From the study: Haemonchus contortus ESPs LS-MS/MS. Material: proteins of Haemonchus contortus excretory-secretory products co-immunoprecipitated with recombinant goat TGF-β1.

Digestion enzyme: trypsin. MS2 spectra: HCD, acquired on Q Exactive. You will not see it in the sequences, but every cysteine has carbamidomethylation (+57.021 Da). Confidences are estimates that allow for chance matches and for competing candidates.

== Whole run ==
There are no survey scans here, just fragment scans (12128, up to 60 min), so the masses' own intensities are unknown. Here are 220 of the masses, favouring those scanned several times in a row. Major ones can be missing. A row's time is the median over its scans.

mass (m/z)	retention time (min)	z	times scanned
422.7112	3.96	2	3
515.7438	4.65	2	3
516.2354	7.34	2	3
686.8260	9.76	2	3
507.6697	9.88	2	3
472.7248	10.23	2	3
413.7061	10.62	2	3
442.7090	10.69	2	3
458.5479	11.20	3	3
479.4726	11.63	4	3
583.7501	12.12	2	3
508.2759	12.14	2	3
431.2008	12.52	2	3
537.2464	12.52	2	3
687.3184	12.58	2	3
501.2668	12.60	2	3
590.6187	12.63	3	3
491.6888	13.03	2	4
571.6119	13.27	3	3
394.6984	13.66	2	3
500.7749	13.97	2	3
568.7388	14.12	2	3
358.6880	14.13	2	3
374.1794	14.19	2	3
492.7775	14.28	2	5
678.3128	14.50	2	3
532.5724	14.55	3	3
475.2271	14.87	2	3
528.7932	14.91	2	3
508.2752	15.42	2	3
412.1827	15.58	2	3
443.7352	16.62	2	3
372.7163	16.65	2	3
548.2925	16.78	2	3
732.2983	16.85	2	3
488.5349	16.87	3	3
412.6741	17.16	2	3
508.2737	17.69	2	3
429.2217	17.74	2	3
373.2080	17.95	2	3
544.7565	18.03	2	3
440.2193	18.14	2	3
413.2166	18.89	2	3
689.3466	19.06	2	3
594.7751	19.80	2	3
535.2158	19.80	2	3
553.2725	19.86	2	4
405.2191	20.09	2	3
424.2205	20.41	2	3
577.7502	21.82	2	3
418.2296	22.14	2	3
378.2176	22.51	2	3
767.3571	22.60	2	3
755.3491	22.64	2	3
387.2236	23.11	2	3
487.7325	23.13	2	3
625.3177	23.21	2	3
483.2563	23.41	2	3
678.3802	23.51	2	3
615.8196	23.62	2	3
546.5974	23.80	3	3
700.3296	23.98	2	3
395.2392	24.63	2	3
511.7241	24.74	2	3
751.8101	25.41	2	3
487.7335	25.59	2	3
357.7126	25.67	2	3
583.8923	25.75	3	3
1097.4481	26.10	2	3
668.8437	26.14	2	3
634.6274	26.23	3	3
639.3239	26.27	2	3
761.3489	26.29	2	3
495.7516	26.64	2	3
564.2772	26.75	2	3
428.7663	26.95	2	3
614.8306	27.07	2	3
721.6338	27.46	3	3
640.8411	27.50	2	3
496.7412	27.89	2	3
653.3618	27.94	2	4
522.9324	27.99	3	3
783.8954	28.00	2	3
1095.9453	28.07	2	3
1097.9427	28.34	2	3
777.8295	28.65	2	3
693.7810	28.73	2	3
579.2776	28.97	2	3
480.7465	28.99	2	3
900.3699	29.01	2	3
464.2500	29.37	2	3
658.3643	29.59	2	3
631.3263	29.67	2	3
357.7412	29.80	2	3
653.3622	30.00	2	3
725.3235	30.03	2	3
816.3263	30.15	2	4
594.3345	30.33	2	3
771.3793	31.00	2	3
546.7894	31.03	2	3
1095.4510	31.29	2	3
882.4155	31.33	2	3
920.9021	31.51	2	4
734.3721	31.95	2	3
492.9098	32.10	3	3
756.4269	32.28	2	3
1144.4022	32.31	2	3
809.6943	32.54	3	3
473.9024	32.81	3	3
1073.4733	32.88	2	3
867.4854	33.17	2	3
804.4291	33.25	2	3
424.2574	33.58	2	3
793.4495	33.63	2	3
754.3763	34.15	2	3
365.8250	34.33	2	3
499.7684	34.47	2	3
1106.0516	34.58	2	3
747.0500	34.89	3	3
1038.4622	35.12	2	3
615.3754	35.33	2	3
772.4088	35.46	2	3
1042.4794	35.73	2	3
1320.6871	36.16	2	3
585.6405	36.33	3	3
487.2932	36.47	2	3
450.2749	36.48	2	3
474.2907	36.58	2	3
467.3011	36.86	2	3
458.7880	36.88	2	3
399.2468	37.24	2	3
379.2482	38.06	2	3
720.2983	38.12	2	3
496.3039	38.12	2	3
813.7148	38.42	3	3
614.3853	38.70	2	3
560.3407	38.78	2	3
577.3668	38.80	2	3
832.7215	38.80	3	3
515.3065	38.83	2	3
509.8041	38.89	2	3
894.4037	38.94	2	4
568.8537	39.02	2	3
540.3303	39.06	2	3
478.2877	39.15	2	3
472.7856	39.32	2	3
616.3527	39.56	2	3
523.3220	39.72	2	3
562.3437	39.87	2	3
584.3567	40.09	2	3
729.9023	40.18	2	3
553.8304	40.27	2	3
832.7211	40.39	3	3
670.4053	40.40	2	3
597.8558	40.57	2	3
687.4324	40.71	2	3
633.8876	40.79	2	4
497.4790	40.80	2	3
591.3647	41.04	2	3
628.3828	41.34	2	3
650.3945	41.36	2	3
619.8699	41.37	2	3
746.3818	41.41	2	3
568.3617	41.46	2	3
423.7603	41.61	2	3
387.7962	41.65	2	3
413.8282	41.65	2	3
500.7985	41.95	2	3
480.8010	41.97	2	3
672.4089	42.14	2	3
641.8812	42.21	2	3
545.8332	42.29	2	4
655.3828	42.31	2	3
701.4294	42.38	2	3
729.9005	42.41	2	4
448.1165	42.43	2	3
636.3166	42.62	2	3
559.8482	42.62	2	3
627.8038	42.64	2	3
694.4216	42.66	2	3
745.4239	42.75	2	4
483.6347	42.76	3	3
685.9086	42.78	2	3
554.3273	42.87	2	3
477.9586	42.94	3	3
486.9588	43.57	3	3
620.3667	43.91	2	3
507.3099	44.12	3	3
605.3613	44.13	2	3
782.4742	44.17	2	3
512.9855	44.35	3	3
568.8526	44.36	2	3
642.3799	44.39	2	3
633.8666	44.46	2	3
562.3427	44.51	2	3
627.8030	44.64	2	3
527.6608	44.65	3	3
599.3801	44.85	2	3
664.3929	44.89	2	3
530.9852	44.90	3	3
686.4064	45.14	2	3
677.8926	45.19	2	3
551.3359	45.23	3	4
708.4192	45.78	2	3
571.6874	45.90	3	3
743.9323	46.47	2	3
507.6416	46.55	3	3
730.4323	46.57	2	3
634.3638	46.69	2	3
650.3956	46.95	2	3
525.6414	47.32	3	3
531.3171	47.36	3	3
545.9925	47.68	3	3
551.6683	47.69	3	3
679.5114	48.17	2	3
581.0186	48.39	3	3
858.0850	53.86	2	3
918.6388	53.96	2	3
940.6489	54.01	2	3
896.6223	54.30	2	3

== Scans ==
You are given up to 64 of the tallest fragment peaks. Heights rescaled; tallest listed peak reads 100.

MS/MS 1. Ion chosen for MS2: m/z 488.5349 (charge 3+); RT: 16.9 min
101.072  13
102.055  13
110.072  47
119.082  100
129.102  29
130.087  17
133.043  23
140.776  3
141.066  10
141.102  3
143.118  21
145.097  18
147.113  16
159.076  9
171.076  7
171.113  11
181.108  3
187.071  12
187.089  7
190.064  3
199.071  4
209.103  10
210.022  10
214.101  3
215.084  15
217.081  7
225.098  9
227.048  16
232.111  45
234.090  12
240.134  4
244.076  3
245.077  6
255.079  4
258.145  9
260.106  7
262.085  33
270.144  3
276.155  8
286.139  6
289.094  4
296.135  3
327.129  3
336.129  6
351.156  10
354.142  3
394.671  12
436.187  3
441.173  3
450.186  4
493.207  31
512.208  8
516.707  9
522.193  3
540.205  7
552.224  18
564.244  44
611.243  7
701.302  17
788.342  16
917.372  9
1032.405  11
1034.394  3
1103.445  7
Assignments: 102.055 imm E, 110.072 imm H, 129.102 y1-H2O+, 130.087 y1-NH3+, 133.043 imm C(cam), 143.118 int. VA-CO, 147.113 y1+, 159.076 int. AD-CO, 171.113 int. VA, 181.108 int. HA-CO, 187.071 int. AD, 199.071 int. ES-H2O, 209.103 int. HA, 217.081 int. ES, 225.098 int. SH, 232.111 int. CV-CO, 234.090 a2+, 244.076 b2-H2O+, 245.077 int. DE, 258.145 y2-H2O+, 260.106 int. CV, 262.085 b2+, 276.155 y2+, 286.139 int. VAD, 289.094 int. AGC, 296.135 int. SHA, 336.129 int. ESH-H2O, 351.156 y6++, 354.142 int. ESH, 394.671 y7++, 436.187 y3+, 450.186 y8-H2O++, 493.207 y4+, 516.707 y9++, 552.224 y10++, 564.244 y5+, 701.302 y6+, 788.342 y7+, 917.372 y8+, 1032.405 y9+, 1103.445 y10+
Call: TCVADESHAGCEK
Est. probability: 99%
Alternatives: nothing close

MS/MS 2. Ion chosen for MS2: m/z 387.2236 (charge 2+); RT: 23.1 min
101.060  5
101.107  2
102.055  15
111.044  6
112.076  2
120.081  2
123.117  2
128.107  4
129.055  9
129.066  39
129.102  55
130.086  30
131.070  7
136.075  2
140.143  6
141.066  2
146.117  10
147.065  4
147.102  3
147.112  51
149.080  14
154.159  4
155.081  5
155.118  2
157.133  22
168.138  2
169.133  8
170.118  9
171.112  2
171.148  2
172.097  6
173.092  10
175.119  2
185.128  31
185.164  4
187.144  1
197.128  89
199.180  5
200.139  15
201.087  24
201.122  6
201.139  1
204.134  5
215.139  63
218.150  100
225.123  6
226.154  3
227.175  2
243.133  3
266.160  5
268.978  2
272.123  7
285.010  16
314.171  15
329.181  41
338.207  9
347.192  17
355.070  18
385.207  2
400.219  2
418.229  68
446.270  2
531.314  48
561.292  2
Assignments: 101.107 imm K, 102.055 a1+, 129.102 y1-H2O+, 130.086 y1-NH3+, 147.112 y1+, 157.133 int. LA-CO, 173.092 int. AE-CO, 185.128 int. LA, 199.180 int. IL-CO, 200.139 y2-H2O+, 201.087 int. AE, 201.122 y2-NH3+, 215.139 a2+, 218.150 y2+, 225.123 b2-H2O+, 227.175 int. IL, 243.133 b2+, 266.160 y5++, 272.123 int. AEA, 314.171 int. LAE, 329.181 y3-H2O+, 338.207 b3-H2O+, 347.192 y3+, 385.207 int. LAEA, 400.219 y4-H2O+, 418.229 y4+, 531.314 y5+
Call: EILAEAK
Est. probability: 99%
Alternatives: nothing close

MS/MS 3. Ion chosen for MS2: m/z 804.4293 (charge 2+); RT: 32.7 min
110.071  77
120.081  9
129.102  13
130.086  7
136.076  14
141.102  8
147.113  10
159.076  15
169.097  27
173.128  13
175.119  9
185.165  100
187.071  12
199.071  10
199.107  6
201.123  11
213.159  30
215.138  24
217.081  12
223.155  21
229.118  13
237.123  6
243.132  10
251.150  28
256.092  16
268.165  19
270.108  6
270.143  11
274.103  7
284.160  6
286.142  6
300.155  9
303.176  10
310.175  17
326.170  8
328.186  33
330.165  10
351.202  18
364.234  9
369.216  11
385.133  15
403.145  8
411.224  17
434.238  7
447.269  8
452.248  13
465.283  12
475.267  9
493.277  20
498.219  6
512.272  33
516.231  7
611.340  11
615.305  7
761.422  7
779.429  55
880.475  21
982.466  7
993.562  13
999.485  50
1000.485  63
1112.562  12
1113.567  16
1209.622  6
Assignments: 129.102 y1-H2O+, 130.086 y1-NH3+, 136.076 imm Y, 147.113 y1+, 185.165 a2+, 213.159 b2+, 256.092 int. DAS-H2O, 268.165 int. PAV, 270.143 int. TPA, 274.103 int. DAS, 300.155 int. IDA, 310.175 y2+, 328.186 b3+, 330.165 int. SEL, 369.216 int. TPAV, 403.145 int. DASE, 411.224 y3+, 512.272 y4+, 611.340 y5+, 615.305 b6+, 761.422 y7-H2O+, 779.429 y7+, 880.475 y8+, 993.562 y9+, 1209.622 y11+
Call: VIDASELTPAVTTYK
Est. probability: 99%
Alternatives: nothing close

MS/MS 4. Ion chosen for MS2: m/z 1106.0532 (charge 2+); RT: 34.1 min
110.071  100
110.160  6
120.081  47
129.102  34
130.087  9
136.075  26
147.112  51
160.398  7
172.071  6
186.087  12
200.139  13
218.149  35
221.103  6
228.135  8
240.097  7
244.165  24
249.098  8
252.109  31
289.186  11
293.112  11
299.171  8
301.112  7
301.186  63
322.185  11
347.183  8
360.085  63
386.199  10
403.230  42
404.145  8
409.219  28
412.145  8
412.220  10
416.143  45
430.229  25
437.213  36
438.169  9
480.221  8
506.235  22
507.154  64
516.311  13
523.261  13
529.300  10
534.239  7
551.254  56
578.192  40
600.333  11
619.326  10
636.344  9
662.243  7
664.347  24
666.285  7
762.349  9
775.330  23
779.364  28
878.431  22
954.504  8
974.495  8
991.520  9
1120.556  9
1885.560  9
Assignments: 110.071 imm H, 120.081 imm F, 129.102 y1-H2O+, 130.087 y1-NH3+, 147.112 y1+, 172.071 int. GN, 186.087 int. NA, 200.139 y2-H2O+, 218.149 y2+, 228.135 int. NI, 252.109 int. HN, 289.186 y3+, 299.171 int. INA, 301.112 int. EGN, 386.199 y4-NH3+, 403.230 y4+, 409.219 a4+, 437.213 b4+, 438.169 int. GEHN, 480.221 int. HNID, 516.311 y5+, 523.261 a5+, 551.254 b5+, 636.344 a6+, 664.347 b6+, 762.349 b7-NH3+, 779.364 b7+, 878.431 b8+, 974.495 b9-NH3+, 991.520 b9+, 1120.556 b10+
Call: LGEHNIDVLEGNEQFINAAK
Est. probability: 99%
Alternatives: nothing close

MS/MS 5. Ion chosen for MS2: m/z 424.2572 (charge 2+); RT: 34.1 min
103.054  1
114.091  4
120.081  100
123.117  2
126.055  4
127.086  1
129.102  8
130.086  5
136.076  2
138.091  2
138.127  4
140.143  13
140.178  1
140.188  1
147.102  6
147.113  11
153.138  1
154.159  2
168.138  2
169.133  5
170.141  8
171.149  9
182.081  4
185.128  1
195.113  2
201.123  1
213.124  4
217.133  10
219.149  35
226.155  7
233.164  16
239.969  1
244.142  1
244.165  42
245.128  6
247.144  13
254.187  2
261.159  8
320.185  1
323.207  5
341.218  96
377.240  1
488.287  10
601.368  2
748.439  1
Assignments: 120.081 imm F, 129.102 y1-H2O+, 130.086 y1-NH3+, 147.113 y1+, 195.113 int. PP, 217.133 int. FP-CO, 219.149 a2+, 226.155 y2-H2O+, 233.164 int. FI-CO, 244.165 y2+, 245.128 int. FP, 247.144 b2+, 261.159 int. FI, 323.207 y3-H2O+, 341.218 y3+, 488.287 y4+, 601.368 y5+, 748.439 y6+
Call: VFIFPPK
Est. probability: 99%
Alternatives: nothing close

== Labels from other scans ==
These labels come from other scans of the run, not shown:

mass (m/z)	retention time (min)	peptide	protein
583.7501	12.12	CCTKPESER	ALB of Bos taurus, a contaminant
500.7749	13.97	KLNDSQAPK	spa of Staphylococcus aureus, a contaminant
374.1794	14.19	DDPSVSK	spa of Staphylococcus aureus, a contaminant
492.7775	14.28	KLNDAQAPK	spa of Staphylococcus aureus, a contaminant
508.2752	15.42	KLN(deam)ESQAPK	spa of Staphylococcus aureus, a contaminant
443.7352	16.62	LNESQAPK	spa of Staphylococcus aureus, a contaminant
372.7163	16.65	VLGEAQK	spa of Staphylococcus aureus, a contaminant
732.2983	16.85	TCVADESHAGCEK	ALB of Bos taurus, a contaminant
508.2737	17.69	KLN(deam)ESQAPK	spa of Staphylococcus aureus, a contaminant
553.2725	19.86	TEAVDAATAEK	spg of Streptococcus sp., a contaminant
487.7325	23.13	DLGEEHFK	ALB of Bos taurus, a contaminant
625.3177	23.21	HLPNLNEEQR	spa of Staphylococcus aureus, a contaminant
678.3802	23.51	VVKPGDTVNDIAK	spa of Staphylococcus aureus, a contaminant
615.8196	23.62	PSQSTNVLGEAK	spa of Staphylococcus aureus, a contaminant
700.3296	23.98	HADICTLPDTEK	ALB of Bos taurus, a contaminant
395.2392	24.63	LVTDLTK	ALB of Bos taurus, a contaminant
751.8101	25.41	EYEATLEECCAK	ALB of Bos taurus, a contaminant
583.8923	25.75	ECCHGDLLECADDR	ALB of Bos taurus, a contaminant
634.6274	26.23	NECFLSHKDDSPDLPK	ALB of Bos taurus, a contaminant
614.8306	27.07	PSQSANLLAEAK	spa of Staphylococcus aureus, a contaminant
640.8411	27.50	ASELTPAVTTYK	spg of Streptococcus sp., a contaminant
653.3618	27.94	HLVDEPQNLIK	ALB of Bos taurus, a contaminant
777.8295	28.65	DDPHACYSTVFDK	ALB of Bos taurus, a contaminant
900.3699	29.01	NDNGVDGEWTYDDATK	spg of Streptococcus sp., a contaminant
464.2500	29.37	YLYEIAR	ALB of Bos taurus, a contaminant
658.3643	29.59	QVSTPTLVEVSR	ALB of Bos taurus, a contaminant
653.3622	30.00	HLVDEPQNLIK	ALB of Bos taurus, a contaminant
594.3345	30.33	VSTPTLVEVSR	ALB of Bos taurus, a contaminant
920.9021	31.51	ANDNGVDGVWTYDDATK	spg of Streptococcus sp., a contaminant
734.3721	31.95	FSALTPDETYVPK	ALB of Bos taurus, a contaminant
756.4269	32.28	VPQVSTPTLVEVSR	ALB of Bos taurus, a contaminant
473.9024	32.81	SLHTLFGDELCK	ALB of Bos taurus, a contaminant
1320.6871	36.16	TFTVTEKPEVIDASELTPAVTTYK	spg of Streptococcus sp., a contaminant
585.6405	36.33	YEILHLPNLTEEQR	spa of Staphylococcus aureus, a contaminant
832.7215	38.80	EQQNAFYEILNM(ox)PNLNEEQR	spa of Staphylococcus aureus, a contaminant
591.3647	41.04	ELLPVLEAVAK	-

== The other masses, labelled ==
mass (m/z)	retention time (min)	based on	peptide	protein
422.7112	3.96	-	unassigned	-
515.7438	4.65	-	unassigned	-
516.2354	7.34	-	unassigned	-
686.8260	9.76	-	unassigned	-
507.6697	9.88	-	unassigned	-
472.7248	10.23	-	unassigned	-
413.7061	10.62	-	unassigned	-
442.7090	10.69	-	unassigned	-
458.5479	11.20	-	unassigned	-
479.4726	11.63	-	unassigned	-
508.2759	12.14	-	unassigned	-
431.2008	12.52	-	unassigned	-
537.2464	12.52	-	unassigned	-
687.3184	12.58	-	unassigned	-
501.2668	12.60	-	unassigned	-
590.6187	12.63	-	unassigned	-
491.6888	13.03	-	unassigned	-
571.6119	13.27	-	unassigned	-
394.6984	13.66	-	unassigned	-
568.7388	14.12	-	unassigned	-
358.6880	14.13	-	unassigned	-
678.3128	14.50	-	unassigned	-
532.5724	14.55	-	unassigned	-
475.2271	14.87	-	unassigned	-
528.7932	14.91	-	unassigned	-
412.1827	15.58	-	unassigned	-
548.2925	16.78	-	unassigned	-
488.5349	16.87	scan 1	TCVADESHAGCEK	ALB of Bos taurus, a contaminant
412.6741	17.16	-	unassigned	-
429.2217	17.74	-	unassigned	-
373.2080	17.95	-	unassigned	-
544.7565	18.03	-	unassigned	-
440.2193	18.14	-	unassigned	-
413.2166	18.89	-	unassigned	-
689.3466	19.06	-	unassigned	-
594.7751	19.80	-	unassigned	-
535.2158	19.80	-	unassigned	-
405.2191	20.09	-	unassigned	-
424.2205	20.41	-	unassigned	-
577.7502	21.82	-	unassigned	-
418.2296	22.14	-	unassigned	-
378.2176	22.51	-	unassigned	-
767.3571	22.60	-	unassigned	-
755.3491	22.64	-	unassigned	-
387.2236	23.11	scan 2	EILAEAK	spa of Staphylococcus aureus, a contaminant
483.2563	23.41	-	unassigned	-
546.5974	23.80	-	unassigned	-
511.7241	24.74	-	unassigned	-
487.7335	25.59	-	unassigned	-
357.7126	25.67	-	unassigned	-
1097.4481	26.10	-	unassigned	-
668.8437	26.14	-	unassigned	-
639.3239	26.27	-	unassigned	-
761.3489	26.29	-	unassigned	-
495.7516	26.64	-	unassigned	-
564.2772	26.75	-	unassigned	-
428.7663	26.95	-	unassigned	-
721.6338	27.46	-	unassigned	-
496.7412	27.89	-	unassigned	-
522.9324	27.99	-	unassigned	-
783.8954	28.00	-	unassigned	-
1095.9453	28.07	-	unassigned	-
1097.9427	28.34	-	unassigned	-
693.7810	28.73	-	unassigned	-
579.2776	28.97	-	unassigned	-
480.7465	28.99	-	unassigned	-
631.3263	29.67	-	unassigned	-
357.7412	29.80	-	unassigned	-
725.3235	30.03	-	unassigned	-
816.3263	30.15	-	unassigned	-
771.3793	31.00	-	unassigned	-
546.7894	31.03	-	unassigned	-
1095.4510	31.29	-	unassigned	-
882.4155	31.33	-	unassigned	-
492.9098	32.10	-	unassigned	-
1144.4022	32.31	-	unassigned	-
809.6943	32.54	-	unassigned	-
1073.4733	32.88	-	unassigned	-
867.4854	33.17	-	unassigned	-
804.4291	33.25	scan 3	VIDASELTPAVTTYK	spg of Streptococcus sp., a contaminant
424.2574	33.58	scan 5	VFIFPPK	-
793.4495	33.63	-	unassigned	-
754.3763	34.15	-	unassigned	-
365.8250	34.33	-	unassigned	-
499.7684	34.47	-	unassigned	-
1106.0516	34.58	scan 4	LGEHNIDVLEGNEQFINAAK	Trypsin (P00761) of Sus scrofa, a contaminant
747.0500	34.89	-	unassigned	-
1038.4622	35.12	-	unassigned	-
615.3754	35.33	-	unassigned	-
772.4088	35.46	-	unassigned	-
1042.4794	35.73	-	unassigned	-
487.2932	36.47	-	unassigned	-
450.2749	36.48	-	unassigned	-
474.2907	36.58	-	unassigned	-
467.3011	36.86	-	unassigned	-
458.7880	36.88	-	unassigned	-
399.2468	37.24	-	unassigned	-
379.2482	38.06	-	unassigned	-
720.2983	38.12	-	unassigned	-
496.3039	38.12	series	probably a PEG-type polymer or detergent, in a series with steps of C2H4O	-
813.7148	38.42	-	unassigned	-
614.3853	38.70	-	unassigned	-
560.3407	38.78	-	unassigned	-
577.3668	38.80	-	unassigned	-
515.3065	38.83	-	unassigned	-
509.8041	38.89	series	probably a PEG-type polymer or detergent, in a series with steps of C2H4O	-
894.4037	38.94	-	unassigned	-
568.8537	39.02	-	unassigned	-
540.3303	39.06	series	probably a PEG-type polymer or detergent, in a series with steps of C2H4O	-
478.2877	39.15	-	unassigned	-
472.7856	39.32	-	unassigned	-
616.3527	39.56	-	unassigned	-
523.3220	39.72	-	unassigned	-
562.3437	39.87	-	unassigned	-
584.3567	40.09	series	probably a PEG-type polymer or detergent, in a series with steps of C2H4O	-
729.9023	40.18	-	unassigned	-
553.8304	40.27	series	probably a PEG-type polymer or detergent, in a series with steps of C2H4O	-
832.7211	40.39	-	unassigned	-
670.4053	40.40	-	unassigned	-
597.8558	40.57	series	probably a PEG-type polymer or detergent, in a series with steps of C2H4O	-
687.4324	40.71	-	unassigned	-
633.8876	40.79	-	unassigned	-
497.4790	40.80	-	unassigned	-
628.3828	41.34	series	probably a PEG-type polymer or detergent, in a series with steps of C2H4O	-
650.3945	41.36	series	probably a PEG-type polymer or detergent, in a series with steps of C2H4O	-
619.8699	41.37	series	probably a PEG-type polymer or detergent, in a series with steps of C2H4O	-
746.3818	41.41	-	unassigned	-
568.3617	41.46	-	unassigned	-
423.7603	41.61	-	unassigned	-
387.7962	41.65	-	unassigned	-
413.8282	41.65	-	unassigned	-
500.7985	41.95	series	probably a PEG-type polymer or detergent, in a series with steps of C2H4O	-
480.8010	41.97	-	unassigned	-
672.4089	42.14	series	probably a PEG-type polymer or detergent, in a series with steps of C2H4O	-
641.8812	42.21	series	probably a PEG-type polymer or detergent, in a series with steps of C2H4O	-
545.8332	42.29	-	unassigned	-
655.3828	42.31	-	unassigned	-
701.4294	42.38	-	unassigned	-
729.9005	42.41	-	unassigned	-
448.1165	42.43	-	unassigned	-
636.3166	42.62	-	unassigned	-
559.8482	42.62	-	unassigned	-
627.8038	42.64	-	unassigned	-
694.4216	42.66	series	probably a PEG-type polymer or detergent, in a series with steps of C2H4O	-
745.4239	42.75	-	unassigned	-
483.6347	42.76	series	probably a PEG-type polymer or detergent, in a series with steps of C2H4O	-
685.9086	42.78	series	probably a PEG-type polymer or detergent, in a series with steps of C2H4O	-
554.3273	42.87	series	probably a PEG-type polymer or detergent, in a series with steps of C2H4O	-
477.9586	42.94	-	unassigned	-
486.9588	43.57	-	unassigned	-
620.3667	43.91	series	probably a PEG-type polymer or detergent, in a series with steps of C2H4O	-
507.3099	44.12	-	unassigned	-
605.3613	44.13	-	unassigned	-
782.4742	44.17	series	probably a PEG-type polymer or detergent, in a series with steps of C2H4O	-
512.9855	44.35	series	probably a PEG-type polymer or detergent, in a series with steps of C2H4O	-
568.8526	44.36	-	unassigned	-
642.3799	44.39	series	probably a PEG-type polymer or detergent, in a series with steps of C2H4O	-
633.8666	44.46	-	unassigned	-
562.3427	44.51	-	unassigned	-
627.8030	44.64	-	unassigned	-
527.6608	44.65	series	probably a PEG-type polymer or detergent, in a series with steps of C2H4O	-
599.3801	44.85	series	probably a PEG-type polymer or detergent, in a series with steps of C2H4O	-
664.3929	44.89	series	probably a PEG-type polymer or detergent, in a series with steps of C2H4O	-
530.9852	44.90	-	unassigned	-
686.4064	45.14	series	probably a PEG-type polymer or detergent, in a series with steps of C2H4O	-
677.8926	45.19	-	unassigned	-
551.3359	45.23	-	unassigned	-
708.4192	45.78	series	probably a PEG-type polymer or detergent, in a series with steps of C2H4O	-
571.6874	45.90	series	probably a PEG-type polymer or detergent, in a series with steps of C2H4O	-
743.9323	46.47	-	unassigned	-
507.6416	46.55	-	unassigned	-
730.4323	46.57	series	probably a PEG-type polymer or detergent, in a series with steps of C2H4O	-
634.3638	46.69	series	probably a PEG-type polymer or detergent, in a series with steps of C2H4O	-
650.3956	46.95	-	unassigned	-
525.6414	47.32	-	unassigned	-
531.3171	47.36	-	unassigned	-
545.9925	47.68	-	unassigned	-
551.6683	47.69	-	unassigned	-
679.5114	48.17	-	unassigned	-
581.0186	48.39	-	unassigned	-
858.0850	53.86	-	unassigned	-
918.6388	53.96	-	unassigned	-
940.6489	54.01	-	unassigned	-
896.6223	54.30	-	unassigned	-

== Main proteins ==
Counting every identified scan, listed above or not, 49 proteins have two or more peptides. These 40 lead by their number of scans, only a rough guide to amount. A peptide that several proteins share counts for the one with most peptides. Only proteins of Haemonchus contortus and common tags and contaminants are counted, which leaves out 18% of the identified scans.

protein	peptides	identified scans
Albumin (ALB, P02769, Bos taurus), a common contaminant	101	200
Immunoglobulin G-binding protein G (spg, P06654, Streptococcus sp.), a common contaminant	46	160
Immunoglobulin G-binding protein A (spa, P38507, Staphylococcus aureus), a common contaminant	63	141
Keratin, type II cytoskeletal 1 (KRT1, P04264, Homo sapiens), a common contaminant	39	54
WW domain-containing protein (A0A7I4YXI6)	26	29
Keratin, type I cytoskeletal 10 (KRT10, P13645, Homo sapiens), a common contaminant	19	24
Keratin, type II cytoskeletal 2 epidermal (KRT2, P35908, Homo sapiens), a common contaminant	23	23
GLOBIN domain-containing protein (A0A7I5EC57)	20	23
Keratin, type I cytoskeletal 9 (KRT9, P35527, Homo sapiens), a common contaminant	18	23
Glutamate dehydrogenase (A0A7I4YI94)	16	19
Trypsin (P00761, Sus scrofa), a common contaminant	14	19
GLOBIN domain-containing protein (A0A7I4YSC7)	14	18
Fatty-acid and retinol-binding protein 1 (A0A7I4YHU8)	14	17
Fatty-acid and retinol-binding protein 1 (A0A7I4YF74)	13	15
Keratin, type II cytoskeletal 5 (KRT5, P13647, Homo sapiens), a common contaminant	11	11
Fatty-acid and retinol-binding protein 1 (A0A7I5E9V4)	9	11
Apical gut membrane polyprotein (A0A7I4Y776)	9	9
Keratin, type I cytoskeletal 14 (KRT14, P02533, Homo sapiens), a common contaminant	8	8
Malate dehydrogenase (A0A7I4YWY3)	6	7
Parasitic stage specific protein 2 (E0YDP1)	6	7
Enolase (E2FGP1)	6	6
Peptidyl-prolyl cis-trans isomerase (HCOI_00759800, U6NLT7)	6	6
GLOBIN domain-containing protein (A0A7I4Y475)	6	6
GLOBIN domain-containing protein (A0A7I4YSD6)	6	6
15 kDa excretory/secretory protein (O18518)	5	5
Protein disulfide-isomerase (A0A7I5E638)	5	5
Keratin, type I cytoskeletal 16 (KRT16, P08779, Homo sapiens), a common contaminant	4	4
M20_dimer domain-containing protein (A0A7I4Z316)	4	4
thioredoxin-dependent peroxiredoxin (Q6J3P3)	4	4
ANIS5_cation-bd domain-containing protein (A0A7I5E7W5)	4	4
Keratin, type II cytoskeletal 6B (KRT6B, P04259, Homo sapiens), a common contaminant	3	3
Transthyretin (TTR, O46375, Bos taurus), a common contaminant	3	3
Peptidyl-prolyl cis-trans isomerase (A0A7I5E730)	3	3
DUF148 domain-containing protein (A0A7I4YQ02)	3	3
Lipocalin-related protein and Bos Can Equ allergen domain containing protein (HCOI_01279000, W6NGD6)	3	3
Thioredoxin domain-containing protein (A0A7I5E7R3)	3	3
L-dopachrome isomerase (A0A7I4YB55)	3	3
Acyl-CoA-binding protein domain containing protein (A0A7I4XWA7)	3	3
Uncharacterized protein (A0A7I4Y391)	2	3
Lipid transport protein and Vitellinogen and von Willebrand factor domain containing protein (A0A7I4YJB2)	2	2